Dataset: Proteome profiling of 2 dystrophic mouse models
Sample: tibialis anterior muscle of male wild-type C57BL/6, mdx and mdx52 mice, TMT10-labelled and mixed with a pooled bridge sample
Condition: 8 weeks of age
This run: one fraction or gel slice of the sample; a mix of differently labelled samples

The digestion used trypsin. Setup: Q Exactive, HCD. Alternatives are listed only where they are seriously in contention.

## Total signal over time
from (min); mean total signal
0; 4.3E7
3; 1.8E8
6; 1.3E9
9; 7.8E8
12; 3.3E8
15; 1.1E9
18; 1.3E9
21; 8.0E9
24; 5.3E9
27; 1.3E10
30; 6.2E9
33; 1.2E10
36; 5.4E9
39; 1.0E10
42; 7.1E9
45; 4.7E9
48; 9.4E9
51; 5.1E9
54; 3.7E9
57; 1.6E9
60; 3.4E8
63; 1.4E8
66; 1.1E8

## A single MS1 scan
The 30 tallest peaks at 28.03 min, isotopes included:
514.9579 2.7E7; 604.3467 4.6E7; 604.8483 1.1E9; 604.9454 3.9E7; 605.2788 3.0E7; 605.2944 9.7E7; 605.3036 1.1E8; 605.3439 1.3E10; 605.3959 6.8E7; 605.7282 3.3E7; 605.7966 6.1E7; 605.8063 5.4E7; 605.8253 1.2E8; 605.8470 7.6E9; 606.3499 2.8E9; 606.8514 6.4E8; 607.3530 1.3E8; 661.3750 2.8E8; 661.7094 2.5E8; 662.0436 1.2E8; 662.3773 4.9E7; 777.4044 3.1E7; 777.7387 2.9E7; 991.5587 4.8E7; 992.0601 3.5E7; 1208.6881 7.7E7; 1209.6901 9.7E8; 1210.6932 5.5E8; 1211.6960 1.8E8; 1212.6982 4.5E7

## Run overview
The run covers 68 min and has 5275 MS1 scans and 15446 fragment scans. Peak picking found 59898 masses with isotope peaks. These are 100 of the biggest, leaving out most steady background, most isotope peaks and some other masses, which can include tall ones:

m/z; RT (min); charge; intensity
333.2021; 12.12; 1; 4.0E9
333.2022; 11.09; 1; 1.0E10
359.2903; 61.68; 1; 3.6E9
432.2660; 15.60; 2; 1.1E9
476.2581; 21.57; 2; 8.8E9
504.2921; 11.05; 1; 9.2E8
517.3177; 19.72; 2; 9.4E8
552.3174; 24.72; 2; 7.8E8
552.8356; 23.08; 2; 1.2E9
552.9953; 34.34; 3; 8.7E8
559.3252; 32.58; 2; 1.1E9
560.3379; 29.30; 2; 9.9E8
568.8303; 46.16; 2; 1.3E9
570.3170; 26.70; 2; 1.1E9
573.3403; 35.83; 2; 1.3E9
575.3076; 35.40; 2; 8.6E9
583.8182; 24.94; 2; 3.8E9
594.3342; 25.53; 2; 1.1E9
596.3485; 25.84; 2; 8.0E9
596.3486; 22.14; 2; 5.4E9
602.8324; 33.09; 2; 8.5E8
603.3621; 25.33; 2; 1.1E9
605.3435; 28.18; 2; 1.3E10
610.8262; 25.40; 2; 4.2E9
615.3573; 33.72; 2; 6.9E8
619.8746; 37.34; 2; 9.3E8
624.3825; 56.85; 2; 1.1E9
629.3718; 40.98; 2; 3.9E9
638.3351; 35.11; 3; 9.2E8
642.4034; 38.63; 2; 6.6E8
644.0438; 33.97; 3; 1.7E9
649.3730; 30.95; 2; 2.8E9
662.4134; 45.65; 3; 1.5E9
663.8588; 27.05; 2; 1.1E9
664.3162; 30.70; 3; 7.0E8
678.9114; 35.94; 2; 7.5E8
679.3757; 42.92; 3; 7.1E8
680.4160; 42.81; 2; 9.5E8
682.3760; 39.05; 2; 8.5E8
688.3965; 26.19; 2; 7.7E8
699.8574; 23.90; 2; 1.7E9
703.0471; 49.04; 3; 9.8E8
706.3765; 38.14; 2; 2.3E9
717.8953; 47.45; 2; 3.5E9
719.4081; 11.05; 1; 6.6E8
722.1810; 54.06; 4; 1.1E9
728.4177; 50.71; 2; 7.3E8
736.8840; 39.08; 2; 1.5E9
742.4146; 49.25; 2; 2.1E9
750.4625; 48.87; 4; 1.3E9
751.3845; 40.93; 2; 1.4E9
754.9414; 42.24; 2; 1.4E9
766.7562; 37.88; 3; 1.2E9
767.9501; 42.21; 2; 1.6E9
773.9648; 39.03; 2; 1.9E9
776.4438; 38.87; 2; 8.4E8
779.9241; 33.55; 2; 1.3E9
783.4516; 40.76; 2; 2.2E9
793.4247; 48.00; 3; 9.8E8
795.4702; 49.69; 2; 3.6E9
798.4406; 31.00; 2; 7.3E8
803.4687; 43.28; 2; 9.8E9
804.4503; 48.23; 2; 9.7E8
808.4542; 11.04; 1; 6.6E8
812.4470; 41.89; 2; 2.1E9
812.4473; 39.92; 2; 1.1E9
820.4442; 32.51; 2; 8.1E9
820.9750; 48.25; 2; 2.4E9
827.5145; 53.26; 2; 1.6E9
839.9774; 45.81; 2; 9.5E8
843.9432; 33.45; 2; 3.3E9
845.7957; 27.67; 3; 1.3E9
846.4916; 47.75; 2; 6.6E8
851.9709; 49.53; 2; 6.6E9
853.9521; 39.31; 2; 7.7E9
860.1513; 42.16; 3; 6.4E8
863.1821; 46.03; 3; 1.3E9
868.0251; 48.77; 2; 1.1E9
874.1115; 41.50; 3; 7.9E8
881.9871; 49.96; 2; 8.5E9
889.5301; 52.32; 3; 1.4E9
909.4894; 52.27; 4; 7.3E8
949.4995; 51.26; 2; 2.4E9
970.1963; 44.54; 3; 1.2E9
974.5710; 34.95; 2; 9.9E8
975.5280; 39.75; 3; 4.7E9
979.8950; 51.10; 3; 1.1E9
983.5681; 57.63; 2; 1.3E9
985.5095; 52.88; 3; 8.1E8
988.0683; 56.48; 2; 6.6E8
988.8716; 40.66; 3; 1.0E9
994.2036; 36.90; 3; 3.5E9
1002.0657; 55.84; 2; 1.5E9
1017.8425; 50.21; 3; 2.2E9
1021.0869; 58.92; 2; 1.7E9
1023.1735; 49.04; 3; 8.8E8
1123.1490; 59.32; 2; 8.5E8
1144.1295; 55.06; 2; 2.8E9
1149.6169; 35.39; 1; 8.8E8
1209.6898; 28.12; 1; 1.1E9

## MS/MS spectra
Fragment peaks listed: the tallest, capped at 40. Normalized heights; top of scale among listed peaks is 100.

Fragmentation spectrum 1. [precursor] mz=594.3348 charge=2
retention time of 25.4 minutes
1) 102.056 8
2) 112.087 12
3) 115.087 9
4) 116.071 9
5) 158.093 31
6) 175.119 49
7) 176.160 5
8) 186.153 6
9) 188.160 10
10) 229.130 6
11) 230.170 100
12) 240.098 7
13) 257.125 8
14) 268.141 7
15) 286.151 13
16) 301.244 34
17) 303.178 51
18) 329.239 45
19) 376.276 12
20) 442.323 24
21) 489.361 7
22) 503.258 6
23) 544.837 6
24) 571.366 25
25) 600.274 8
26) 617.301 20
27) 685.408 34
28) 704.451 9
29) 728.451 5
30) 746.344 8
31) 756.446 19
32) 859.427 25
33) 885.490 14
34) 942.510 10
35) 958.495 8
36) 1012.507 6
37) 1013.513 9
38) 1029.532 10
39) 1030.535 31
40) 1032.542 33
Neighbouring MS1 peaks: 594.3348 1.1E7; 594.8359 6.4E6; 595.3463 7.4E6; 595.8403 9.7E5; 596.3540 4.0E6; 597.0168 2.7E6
Call: (tmt)-VLENAEGAR
Estimated confidence: confident
Alternatives: none
From: Stress-70 protein, mitochondrial (Hspa9, P38647)
Peaks accounted for: 230.17 tag ion, 303.18 y3, 175.12 y1, 329.24 b1, 301.24 a1, 685.41 b4, 158.09 y1-NH3, 859.43 y8, 571.37 b3, 442.32 b2, 617.30 y6, 756.45 b5, 885.49 b6, 286.15 y3-NH3, 112.09 imm R-NH3, 942.51 b7, 746.34 y7, 102.06 imm E, 600.27 y6-NH3, 503.26 y5, 229.13 y2-NH3, 728.45 a5

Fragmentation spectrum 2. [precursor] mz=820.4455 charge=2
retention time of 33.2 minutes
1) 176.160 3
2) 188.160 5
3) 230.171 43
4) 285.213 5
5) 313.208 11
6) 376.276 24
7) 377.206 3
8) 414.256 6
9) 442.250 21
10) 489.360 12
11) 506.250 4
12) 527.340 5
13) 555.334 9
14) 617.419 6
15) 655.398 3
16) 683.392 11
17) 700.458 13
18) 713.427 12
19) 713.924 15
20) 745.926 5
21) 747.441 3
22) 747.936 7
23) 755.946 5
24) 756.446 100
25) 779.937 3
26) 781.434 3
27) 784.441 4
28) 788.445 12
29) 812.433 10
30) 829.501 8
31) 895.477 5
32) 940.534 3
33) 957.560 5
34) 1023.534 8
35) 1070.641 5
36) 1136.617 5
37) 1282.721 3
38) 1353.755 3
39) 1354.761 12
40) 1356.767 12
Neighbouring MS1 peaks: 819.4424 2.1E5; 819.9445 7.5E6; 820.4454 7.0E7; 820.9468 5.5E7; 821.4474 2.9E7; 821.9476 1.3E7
Call: (tmt)-M(ox)ELQEM(ox)QLK(tmt)
Estimated confidence: fairly confident
Alternatives: none
From: Tropomyosin beta chain (Tpm2, P58774)
Peaks accounted for: 230.17 tag ion, 376.28 y1, 442.25 b2-CH4SO, 700.46 y4-CH4SO, 788.45 prec-CH4SO 2+, 489.36 y2, 683.39 b4-CH4SO, 812.43 b5-CH4SO, 555.33 b3-CH4SO, 829.50 y5-CH4SO, 617.42 y3, 957.56 y6-CH4SO, 1070.64 y7-CH4SO, 506.25 b2, 377.21 b1

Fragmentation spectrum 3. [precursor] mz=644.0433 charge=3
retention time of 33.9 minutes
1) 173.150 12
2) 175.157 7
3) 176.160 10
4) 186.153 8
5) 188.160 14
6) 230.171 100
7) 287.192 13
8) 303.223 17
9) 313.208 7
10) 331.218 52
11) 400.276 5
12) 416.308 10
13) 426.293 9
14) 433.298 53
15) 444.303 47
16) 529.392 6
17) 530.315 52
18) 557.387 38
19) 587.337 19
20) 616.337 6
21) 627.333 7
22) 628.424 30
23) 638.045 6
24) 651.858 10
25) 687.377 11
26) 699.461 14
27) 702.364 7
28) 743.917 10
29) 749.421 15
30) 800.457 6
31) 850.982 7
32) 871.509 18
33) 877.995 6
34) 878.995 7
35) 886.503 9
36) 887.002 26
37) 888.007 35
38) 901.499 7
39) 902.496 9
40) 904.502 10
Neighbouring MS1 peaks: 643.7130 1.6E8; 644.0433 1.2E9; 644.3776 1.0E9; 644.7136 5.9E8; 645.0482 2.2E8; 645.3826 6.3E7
Call: (tmt)-TLLAAGDK(tmt)DGD(-h2o)GK(tmt)
Estimated confidence: leaning
Alternatives: (tmt)-TLLAAGDK(tmt)D(-h2o)GDGK(tmt) [doubtful]
From: Parvalbumin alpha (Pvalb, P32848), if the peptide is right
Peaks accounted for (best match): 230.17 tag ion, 433.30 y2, 530.32 y3, 331.22 b1, 444.30 b2, 557.39 b3, 628.42 b4, 587.34 y4, 871.51 b7, 303.22 a1, 749.42 b11 2+, 699.46 b5, 687.38 y10 2+, 743.92 y11 2+, 416.31 a2, 651.86 y9 2+, 426.29 b2-H2O, 702.36 y5, 627.33 int. K(tmt)DGD(-h2o), 800.46 y12 2+, 529.39 a3, 638.05 prec-H2O 3+, 616.34 y8 2+

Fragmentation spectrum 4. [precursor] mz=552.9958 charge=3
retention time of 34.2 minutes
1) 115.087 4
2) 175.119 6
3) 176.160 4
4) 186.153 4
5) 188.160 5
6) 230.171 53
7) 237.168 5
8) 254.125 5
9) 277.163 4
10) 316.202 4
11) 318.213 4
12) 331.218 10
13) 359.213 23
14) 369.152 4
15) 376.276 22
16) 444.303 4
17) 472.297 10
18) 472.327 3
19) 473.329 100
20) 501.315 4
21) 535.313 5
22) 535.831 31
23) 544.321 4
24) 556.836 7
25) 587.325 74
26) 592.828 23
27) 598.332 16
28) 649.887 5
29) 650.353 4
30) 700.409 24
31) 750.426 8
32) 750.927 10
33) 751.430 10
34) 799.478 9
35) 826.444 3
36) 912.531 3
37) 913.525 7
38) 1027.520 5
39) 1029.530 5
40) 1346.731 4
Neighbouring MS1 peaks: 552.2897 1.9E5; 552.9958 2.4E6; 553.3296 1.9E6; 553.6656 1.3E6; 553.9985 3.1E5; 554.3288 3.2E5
Call: (tmt)-EIDLVNRDPK(tmt)
Estimated confidence: confident
Alternatives: none
From: Caveolin-1 (Cav1, P49817) (or a close relative)
Peaks accounted for: 473.33 y2, 587.33 b3, 230.17 tag ion, 535.83 y7 2+, 700.41 b4, 592.83 b8 2+, 359.21 b1, 376.28 y1, 331.22 a1, 472.30 b2, 799.48 b5, 913.53 b6, 237.17 y2 2+, 535.31 b7 2+, 649.89 y9 2+, 444.30 a2

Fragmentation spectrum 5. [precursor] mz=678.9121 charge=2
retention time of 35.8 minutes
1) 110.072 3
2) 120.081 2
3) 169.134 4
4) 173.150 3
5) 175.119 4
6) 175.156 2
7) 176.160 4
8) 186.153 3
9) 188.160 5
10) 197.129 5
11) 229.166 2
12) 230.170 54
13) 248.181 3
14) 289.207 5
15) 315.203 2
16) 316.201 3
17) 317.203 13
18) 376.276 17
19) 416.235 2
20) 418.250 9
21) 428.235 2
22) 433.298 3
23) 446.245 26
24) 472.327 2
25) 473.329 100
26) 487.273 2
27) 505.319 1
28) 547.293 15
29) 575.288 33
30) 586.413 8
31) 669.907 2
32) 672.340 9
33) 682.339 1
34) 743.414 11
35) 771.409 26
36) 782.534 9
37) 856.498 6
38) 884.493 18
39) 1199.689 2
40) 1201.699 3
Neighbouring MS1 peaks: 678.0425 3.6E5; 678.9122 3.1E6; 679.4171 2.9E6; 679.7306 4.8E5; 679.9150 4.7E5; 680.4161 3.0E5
Call: (tmt)-SEEPVIPK(tmt)
Estimated confidence: confident
Alternatives: none
From: Titin (Ttn, A2ASS6)
Peaks accounted for: 473.33 y2, 230.17 tag ion, 575.29 b3, 446.25 b2, 771.41 b5, 884.49 b6, 376.28 y1, 547.29 a3, 317.20 b1, 743.41 a5, 672.34 b4, 782.53 y5, 418.25 a2, 586.41 y3, 856.50 a6, 289.21 a1, 197.13 int. PV, 169.13 int. PV-CO, 428.24 b2-H2O, 669.91 prec-H2O 2+

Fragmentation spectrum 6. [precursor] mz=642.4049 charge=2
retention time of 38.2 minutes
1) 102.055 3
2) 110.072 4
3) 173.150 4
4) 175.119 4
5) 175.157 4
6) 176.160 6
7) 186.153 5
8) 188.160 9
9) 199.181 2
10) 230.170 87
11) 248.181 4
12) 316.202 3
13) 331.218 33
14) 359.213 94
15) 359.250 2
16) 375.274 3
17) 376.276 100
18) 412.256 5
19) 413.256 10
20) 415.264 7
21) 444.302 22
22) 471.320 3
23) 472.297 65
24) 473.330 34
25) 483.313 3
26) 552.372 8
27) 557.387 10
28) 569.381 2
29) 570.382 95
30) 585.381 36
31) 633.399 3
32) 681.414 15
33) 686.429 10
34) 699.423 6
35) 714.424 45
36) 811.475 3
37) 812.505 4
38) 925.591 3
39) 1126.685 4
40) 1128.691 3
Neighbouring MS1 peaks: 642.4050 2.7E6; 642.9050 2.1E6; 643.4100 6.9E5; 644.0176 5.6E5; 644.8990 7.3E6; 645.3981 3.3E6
Call: (tmt)-EIIEPPK(tmt)
Estimated confidence: confident
Alternatives: none
From: Myosin-binding protein C, slow-type (Mybpc1, Q6P6L5)
Peaks accounted for: 376.28 y1, 570.38 y3, 359.21 b1, 230.17 tag ion, 472.30 b2, 714.42 b4, 585.38 b3, 473.33 y2, 331.22 a1, 444.30 a2, 681.41 y4-H2O, 686.43 a4, 557.39 a3, 552.37 y3-H2O, 699.42 y4, 812.51 y5, 925.59 y6, 811.48 b5, 633.40 prec-H2O 2+, 102.06 imm E, 359.25 y1-NH3

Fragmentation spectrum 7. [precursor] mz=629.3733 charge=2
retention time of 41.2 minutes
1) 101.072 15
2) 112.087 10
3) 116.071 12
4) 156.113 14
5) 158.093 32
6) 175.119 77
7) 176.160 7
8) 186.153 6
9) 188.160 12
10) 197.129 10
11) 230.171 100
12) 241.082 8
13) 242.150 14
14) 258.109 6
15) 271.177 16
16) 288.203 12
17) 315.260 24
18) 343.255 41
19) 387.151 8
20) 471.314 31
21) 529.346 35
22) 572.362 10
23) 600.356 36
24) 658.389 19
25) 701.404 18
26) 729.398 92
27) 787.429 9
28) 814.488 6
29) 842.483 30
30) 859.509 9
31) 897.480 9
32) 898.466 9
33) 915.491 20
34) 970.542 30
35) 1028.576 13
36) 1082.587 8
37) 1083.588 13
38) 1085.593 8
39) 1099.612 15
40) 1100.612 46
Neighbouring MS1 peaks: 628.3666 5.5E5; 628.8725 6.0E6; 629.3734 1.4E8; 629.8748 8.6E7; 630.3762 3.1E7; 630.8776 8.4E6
Call: (tmt)-LQEEIQLR
Estimated confidence: confident
Alternatives: none
From: Desmin (Des, P31001)
Peaks accounted for: 230.17 tag ion, 729.40 b4, 175.12 y1, 343.26 b1, 600.36 b3, 529.35 y4, 158.09 y1-NH3, 471.31 b2, 970.54 b6, 842.48 b5, 315.26 a1, 915.49 y7, 658.39 y5, 701.40 a4, 271.18 y2-NH3, 101.07 imm Q, 242.15 int. IQ, 288.20 y2, 572.36 a3, 112.09 imm R-NH3, 898.47 y7-NH3, 787.43 y6, 897.48 y7-H2O, 387.15 int. QEE, 258.11 int. QE, 814.49 a5

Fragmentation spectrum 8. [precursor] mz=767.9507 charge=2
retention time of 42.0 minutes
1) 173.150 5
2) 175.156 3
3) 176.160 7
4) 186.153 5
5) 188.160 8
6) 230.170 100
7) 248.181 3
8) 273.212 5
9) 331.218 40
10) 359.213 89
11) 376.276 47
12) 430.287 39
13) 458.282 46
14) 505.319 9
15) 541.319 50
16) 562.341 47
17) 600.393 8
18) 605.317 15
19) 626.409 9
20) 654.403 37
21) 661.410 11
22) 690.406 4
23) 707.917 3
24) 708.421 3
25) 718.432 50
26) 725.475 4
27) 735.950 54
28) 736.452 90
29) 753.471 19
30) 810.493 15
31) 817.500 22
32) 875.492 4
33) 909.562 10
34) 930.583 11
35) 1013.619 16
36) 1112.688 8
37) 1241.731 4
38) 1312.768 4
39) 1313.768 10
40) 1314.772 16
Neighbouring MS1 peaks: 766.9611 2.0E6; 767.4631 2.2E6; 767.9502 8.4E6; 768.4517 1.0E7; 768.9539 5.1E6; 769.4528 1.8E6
Call: (tmt)-EVM(ox)IVGVGEK(tmt)
Estimated confidence: confident
Alternatives: none
From: ATP synthase F(1) complex subunit gamma, mitochondrial (Atp5f1c, Q91VR2)
Peaks accounted for: 230.17 tag ion, 736.45 prec-CH4SO 2+ isotope, 359.21 b1, 735.95 prec-CH4SO 2+, 718.43 y5, 541.32 b3-CH4SO, 562.34 y3, 376.28 y1, 458.28 b2, 331.22 a1, 430.29 a2, 654.40 b4-CH4SO, 817.50 y6, 753.47 b5-CH4SO, 1013.62 y8-CH4SO, 810.49 b6-CH4SO, 605.32 b3, 930.58 y7, 661.41 y4, 909.56 b7-CH4SO, 505.32 y2, 1112.69 y9-CH4SO

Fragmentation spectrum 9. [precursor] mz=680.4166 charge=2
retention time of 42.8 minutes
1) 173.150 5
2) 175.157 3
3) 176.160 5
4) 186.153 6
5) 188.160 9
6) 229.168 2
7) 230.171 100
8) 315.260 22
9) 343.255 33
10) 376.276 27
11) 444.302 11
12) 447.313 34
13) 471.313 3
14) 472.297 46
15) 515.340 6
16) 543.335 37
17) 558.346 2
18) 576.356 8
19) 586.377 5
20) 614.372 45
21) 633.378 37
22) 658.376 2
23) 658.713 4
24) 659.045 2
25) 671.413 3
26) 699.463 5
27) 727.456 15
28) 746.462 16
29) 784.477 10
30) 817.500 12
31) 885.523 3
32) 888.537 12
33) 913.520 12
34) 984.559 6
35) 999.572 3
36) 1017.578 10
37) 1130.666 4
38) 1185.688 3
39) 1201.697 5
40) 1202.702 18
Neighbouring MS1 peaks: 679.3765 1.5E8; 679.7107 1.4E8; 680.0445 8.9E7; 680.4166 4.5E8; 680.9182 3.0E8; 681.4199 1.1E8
Call: (tmt)-LEAALGEAK(tmt)
Estimated confidence: confident
Alternatives: none
From: Prelamin-A/C (Lmna, P48678)
Peaks accounted for: 230.17 tag ion, 472.30 b2, 614.37 b4, 633.38 y4, 543.34 b3, 447.31 y2, 343.26 b1, 376.28 y1, 315.26 a1, 746.46 y5, 727.46 b5, 888.54 y7, 913.52 b7, 817.50 y6, 444.30 a2, 1017.58 y8, 784.48 b6, 576.36 y3, 515.34 a3, 984.56 b8, 586.38 a4, 699.46 a5, 671.41 prec-H2O 2+, 885.52 a7, 999.57 y8-H2O, 558.35 y3-H2O

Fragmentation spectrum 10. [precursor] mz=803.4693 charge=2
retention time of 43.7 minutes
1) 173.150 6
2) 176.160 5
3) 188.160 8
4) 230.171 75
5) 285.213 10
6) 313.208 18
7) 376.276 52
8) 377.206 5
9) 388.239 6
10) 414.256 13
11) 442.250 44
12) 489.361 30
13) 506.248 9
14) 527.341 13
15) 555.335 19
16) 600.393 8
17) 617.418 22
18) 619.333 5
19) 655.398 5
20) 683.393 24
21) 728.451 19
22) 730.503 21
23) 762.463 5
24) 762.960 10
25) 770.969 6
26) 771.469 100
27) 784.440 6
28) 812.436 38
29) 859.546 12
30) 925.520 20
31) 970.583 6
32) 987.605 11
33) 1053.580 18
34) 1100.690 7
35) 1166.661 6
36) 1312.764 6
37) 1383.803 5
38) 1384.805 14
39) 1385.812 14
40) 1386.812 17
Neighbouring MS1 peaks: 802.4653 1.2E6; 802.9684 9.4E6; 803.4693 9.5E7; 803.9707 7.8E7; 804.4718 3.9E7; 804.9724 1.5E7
Call: (tmt)-M(ox)ELQEIQLK(tmt)
Estimated confidence: tentative
Alternatives: (tmt)-M(ox)EIQEIQLK(tmt) [tentative]
From: Tropomyosin alpha-1 chain (Tpm1, P58771) (or a close relative)
Peaks accounted for (best match): 771.47 prec-CH4SO 2+, 230.17 tag ion, 376.28 y1, 442.25 b2-CH4SO, 812.44 b5-CH4SO, 489.36 y2, 683.39 b4-CH4SO, 617.42 y3, 730.50 y4, 925.52 b6-CH4SO, 555.34 b3-CH4SO, 1053.58 b7-CH4SO, 859.55 y5, 987.61 y6, 506.25 b2, 600.39 y3-NH3, 1100.69 y7, 970.58 y6-NH3, 1166.66 b8-CH4SO, 377.21 b1, 619.33 b3

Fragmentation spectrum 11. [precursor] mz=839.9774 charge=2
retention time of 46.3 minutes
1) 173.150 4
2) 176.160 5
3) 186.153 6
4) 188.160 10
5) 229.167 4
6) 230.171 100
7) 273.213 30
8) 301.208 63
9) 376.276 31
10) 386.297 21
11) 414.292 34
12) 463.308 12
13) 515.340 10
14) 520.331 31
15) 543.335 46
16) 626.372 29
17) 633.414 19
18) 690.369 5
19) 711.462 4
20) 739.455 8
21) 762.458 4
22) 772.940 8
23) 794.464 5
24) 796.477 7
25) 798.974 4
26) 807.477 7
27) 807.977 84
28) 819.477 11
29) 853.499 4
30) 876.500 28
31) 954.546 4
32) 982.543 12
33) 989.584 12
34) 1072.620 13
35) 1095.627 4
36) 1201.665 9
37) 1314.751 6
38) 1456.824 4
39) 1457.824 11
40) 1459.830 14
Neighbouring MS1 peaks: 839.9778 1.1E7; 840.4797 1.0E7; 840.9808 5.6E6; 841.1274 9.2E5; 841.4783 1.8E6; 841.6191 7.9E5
Call: (tmt)-AIEM(ox)LGGELGSK(tmt)
Estimated confidence: confident
Alternatives: none
From: Fumarate hydratase, mitochondrial (Fh, P97807)
Peaks accounted for: 230.17 tag ion, 807.98 prec-CH4SO 2+, 301.21 b1, 543.34 b3, 414.29 b2, 520.33 y3, 376.28 y1, 273.21 a1, 626.37 b4-CH4SO, 876.50 y7, 386.30 a2, 633.41 y4, 1072.62 y9-CH4SO, 982.54 b8-CH4SO, 989.58 y8, 463.31 y2, 819.48 y6, 515.34 a3, 1201.67 y10-CH4SO, 739.46 b5-CH4SO, 796.48 b6-CH4SO, 1314.75 y11-CH4SO, 690.37 b4, 853.50 b7-CH4SO, 762.46 y5, 1095.63 b9-CH4SO

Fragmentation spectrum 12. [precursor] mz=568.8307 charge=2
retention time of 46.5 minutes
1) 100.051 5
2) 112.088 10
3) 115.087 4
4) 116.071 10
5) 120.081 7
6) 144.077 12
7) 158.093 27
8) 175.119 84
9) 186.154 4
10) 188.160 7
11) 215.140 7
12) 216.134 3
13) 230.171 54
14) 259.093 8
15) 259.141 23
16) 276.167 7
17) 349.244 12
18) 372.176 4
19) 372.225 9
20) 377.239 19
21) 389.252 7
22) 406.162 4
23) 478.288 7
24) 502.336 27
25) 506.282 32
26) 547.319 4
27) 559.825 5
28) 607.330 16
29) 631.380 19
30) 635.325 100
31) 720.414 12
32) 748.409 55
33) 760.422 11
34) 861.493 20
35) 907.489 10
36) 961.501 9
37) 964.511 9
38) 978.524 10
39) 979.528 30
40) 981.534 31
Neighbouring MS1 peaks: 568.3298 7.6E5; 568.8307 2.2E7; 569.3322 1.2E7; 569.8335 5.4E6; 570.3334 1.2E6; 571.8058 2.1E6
Call: (tmt)-FEEILTR
Estimated confidence: confident
Alternatives: none
From: Creatine kinase M-type (Ckm, P07310)
Peaks accounted for: 635.33 b3, 175.12 y1, 748.41 b4, 230.17 tag ion, 506.28 b2, 158.09 y1-NH3, 502.34 y4, 259.14 y2-NH3, 861.49 b5, 631.38 y5, 377.24 b1, 607.33 a3, 349.24 a1, 720.41 a4, 760.42 y6, 112.09 imm R-NH3, 372.23 y3-NH3, 259.09 int. EE, 215.14 int. LT, 276.17 y2, 389.25 y3, 120.08 imm F, 478.29 a2, 559.83 prec-H2O 2+, 372.18 int. EEI

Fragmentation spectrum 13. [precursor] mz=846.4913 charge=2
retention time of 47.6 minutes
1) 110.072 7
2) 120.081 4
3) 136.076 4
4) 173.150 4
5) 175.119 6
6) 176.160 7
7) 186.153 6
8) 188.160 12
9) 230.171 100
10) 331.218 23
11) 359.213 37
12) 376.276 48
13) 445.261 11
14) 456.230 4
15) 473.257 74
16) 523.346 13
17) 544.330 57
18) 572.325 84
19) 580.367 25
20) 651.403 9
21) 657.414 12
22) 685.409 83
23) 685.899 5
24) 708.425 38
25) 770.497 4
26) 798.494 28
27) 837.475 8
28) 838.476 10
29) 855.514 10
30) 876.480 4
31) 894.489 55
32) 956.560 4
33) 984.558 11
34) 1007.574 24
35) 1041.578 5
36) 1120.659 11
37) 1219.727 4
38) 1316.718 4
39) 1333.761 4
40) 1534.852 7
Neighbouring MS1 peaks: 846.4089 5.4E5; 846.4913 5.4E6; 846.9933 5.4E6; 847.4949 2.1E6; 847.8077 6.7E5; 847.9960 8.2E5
Call: (tmt)-ENVLIGEGAGFK(tmt)
Estimated confidence: confident
Alternatives: none
From: Medium-chain specific acyl-CoA dehydrogenase, mitochondrial (Acadm, P45952)
Peaks accounted for: 230.17 tag ion, 572.33 b3, 685.41 b4, 473.26 b2, 544.33 a3, 894.49 y7, 376.28 y1, 708.43 y5, 359.21 b1, 798.49 b5, 580.37 y3, 1007.57 y8, 331.22 a1, 523.35 y2, 657.41 a4, 445.26 a2, 1120.66 y9, 984.56 b7, 855.51 b6, 651.40 y4, 837.48 y6, 1041.58 b8, 120.08 imm F, 876.48 y7-H2O, 1219.73 y10, 770.50 a5, 456.23 b2-NH3, 1316.72 b11, 1333.76 y11, 956.56 a7

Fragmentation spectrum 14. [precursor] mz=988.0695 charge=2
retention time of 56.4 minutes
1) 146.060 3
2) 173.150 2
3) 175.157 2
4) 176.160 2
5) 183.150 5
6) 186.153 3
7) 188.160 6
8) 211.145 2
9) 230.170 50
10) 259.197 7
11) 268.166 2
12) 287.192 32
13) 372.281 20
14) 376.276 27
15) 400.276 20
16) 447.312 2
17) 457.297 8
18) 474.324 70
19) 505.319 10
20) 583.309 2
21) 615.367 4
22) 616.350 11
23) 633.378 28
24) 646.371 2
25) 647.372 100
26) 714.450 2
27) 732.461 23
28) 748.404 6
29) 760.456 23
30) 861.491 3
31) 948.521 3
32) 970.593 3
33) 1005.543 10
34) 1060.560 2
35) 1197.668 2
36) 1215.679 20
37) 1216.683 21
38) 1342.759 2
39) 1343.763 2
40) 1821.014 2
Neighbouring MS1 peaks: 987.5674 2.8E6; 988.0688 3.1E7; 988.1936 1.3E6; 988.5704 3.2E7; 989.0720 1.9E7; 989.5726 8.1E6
Call: (tmt)-GIGW(kyn)IPIGSLDQEK(tmt)
Estimated confidence: fairly confident
Alternatives: none
From: Nebulin (Neb, A0A571BF58)
Peaks accounted for: 647.37 b4, 230.17 tag ion, 287.19 b1, 633.38 y3, 376.28 y1, 732.46 a5, 760.46 b5, 1216.68 y9 isotope, 372.28 a2, 1215.68 y9, 400.28 b2, 616.35 y3-NH3, 505.32 y2, 1005.54 y7, 457.30 b3, 259.20 a1, 748.40 y4, 183.15 int. IP-CO, 615.37 y3-H2O, 948.52 y6, 861.49 y5, 970.59 b7, 1197.67 y9-H2O, 583.31 int. PIGSLD, 1343.76 b11 isotope, 211.15 int. IP, 268.17 int. PIG, 1342.76 b11

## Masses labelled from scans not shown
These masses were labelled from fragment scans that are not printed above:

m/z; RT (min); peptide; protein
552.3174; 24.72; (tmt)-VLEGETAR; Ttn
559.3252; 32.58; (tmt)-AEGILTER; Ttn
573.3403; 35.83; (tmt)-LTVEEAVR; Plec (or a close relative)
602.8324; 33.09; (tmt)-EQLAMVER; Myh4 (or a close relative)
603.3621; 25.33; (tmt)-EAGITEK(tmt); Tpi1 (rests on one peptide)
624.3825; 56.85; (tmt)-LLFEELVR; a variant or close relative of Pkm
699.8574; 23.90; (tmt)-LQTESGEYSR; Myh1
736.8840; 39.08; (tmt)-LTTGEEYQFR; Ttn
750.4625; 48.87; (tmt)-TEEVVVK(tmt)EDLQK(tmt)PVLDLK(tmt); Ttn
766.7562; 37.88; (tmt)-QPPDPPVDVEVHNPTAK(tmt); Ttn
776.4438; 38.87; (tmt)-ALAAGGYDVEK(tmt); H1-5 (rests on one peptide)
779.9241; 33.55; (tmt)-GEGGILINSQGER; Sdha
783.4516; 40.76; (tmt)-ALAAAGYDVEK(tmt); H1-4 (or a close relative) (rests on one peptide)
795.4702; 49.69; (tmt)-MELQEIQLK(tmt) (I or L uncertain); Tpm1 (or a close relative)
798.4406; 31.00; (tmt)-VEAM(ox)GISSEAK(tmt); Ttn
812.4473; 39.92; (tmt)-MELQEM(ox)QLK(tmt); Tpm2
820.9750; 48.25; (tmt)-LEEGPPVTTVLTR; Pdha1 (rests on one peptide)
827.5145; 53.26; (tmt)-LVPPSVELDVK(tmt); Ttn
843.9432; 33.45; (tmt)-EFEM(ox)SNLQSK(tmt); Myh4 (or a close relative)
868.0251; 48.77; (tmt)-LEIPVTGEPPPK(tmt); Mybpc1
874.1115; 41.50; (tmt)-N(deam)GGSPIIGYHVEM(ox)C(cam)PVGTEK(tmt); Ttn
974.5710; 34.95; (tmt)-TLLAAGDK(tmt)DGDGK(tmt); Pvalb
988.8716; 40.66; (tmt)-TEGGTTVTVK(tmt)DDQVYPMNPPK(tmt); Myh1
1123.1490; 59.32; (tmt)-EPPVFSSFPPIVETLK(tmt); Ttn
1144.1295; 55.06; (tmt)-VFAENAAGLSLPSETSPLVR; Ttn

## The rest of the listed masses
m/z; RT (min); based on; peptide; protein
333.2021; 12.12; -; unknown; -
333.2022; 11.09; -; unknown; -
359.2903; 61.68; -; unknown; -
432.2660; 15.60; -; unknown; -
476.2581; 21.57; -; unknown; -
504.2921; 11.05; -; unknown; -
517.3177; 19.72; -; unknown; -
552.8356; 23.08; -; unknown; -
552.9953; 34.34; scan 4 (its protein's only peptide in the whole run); (tmt)-EIDLVNRDPK(tmt); Cav1 (or a close relative) (rests on one peptide)
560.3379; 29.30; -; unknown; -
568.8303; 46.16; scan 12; (tmt)-FEEILTR; Ckm
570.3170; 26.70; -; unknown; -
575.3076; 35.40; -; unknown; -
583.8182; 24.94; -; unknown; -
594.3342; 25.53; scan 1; (tmt)-VLENAEGAR; Hspa9
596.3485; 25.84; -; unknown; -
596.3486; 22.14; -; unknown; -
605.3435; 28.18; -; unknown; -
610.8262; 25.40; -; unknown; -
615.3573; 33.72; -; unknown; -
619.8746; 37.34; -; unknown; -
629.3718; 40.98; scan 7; (tmt)-LQEEIQLR; Des
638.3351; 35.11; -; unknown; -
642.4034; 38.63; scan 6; (tmt)-EIIEPPK(tmt); Mybpc1
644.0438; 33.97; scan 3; (tmt)-TLLAAGDK(tmt)DGD(-h2o)GK(tmt) (uncertain); Pvalb, if the peptide is right
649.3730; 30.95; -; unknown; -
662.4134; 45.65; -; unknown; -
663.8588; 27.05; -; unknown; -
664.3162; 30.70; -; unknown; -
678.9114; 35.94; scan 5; (tmt)-SEEPVIPK(tmt); Ttn
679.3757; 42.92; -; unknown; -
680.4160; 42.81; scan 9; (tmt)-LEAALGEAK(tmt); Lmna
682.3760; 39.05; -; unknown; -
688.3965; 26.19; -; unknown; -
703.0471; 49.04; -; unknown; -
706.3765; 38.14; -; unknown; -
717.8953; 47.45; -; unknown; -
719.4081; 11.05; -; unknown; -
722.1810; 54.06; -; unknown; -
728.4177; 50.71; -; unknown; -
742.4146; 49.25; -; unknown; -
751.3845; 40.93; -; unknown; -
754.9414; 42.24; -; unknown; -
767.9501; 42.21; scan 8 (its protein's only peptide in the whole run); (tmt)-EVM(ox)IVGVGEK(tmt); Atp5f1c (rests on one peptide)
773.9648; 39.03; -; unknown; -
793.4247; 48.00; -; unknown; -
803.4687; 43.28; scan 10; (tmt)-M(ox)ELQEIQLK(tmt) (I or L uncertain); Tpm1 (or a close relative)
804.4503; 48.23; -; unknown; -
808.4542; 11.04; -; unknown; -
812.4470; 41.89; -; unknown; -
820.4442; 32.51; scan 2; (tmt)-M(ox)ELQEM(ox)QLK(tmt); Tpm2
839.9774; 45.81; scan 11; (tmt)-AIEM(ox)LGGELGSK(tmt); Fh
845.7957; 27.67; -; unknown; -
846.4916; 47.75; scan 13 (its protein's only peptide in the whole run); (tmt)-ENVLIGEGAGFK(tmt); Acadm (rests on one peptide)
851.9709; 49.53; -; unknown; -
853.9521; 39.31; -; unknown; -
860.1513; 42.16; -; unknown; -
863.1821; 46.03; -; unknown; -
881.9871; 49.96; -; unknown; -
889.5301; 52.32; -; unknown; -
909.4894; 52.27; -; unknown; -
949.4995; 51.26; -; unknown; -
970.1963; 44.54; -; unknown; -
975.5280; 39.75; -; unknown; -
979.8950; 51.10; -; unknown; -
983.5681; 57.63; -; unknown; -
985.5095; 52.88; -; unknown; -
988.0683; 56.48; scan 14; (tmt)-GIGW(kyn)IPIGSLDQEK(tmt); Neb
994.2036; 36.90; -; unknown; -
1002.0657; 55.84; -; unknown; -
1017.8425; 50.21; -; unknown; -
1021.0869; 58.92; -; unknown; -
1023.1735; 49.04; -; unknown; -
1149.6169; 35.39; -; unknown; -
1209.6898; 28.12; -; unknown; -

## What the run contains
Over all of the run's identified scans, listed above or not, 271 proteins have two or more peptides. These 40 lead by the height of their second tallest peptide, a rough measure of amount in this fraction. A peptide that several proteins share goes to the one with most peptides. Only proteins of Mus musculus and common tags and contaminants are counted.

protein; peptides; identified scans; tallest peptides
Titin (Ttn, A2ASS6); 219; 290; 2.8E9 1.6E9 1.5E9
Myosin-1 (Myh1, Q5SX40); 32; 60; 1.7E9 1.0E9 4.5E8
Myosin-4 (Myh4, Q5SX39); 93; 170; 3.3E9 8.5E8 5.9E8
Myosin-binding protein C, slow-type (Mybpc1, Q6P6L5); 12; 20; 1.1E9 6.6E8 5.2E8
Tropomyosin alpha-1 chain (Tpm1, P58771); 23; 53; 9.8E9 5.1E8 1.3E8
Myosin regulatory light chain 11 (Myl11, P97457); 12; 20; 5.3E8 4.9E8 1.6E8
Myosin-2 (Myh2, G3UW82); 6; 8; 5.1E8 4.4E8 3.9E6
Actin, alpha skeletal muscle (Acta1, P68134); 14; 24; 1.6E9 4.3E8 2.4E8
Nebulin (Neb, A0A571BF58); 58; 84; 6.6E8 4.2E8 2.6E8
Creatine kinase M-type (Ckm, P07310); 9; 17; 1.3E9 3.9E8 5.9E7
Ryanodine receptor 1 (Ryr1, E9PZQ0); 9; 11; 4.1E8 3.6E8 6.3E7
Sarcoplasmic/endoplasmic reticulum calcium ATPase 1 (Atp2a1, Q8R429); 18; 27; 4.7E8 2.6E8 1.8E8
Albumin (Alb, P07724); 10; 11; 5.1E8 2.2E8 9.0E7
Prelamin-A/C (Lmna, P48678); 6; 9; 9.5E8 1.7E8 2.3E7
Fructose-bisphosphate aldolase A (Aldoa, P05064); 15; 25; 2.3E9 1.5E8 9.1E7
Obscurin (Obscn, A2AAJ9); 19; 23; 2.2E8 1.5E8 1.2E8
Myosin-binding protein C, fast-type (Mybpc2, Q5XKE0); 17; 21; 2.0E8 1.5E8 4.9E7
Myomesin-3 (Myom3, A2ABU4); 6; 7; 2.1E8 1.5E8 8.9E7
Calsequestrin-1 (Casq1, O09165); 6; 6; 2.1E8 1.4E8 2.8E7
2,4-dienoyl-CoA reductase [(3E)-enoyl-CoA-producing], mitochondrial (Decr1, Q9CQ62); 3; 4; 2.5E8 1.2E8 3.7E6
Troponin T, fast skeletal muscle (Tnnt3, Q9QZ47); 11; 14; 1.6E8 1.1E8 7.7E7
Myosin light chain 1/3, skeletal muscle isoform (Myl1, P05977); 11; 14; 2.3E8 9.3E7 7.7E7
Tropomyosin beta chain (Tpm2, P58774); 12; 26; 8.1E9 7.3E7 6.2E7
Plectin (Plec, Q9QXS1); 29; 29; 1.3E9 6.0E7 3.4E7
L-lactate dehydrogenase A chain (Ldha, P06151); 4; 5; 8.9E7 5.6E7 9.3E6
Homer protein homolog 1 (Homer1, Q9Z2Y3); 2; 2; 8.2E7 5.3E7
Malate dehydrogenase, mitochondrial (Mdh2, P08249); 6; 6; 1.1E8 5.2E7 3.4E7
Parvalbumin alpha (Pvalb, P32848); 8; 36; 9.1E9 5.1E7 3.1E7
Hexokinase-2 (Hk2, O08528); 4; 5; 1.1E8 5.1E7 8.4E6
Alpha-actinin-2 (Actn2, Q9JI91); 14; 21; 6.1E8 4.9E7 4.1E7
2-oxoglutarate dehydrogenase complex component E1 (Ogdh, Q60597); 6; 7; 5.7E7 4.9E7 2.6E7
Spectrin alpha chain, non-erythrocytic 1 (Sptan1, P16546); 3; 3; 7.8E7 4.9E7 4.2E7
E3 ubiquitin-protein ligase RNF123 (Rnf123, Q5XPI3); 2; 3; 5.0E7 4.9E7
Troponin C, skeletal muscle (Tnnc2, P20801); 6; 16; 1.5E8 4.8E7 4.6E7
Myomesin-1 (Myom1, Q62234); 14; 15; 4.8E7 4.8E7 4.6E7
Alpha-actinin-3 (Actn3, O88990); 19; 28; 2.6E8 4.7E7 4.4E7
Glucose-6-phosphate isomerase (Gpi, P06745); 7; 15; 2.5E8 4.7E7 1.5E7
Glyceraldehyde-3-phosphate dehydrogenase (Gapdh, P16858); 5; 9; 6.6E7 4.7E7 2.8E6
Glutathione S-transferase Mu 2 (Gstm2, P15626); 3; 5; 1.3E8 4.3E7 3.9E6
Cold shock domain-containing protein E1 (Csde1, Q91W50); 3; 3; 5.7E7 4.2E7 3.4E6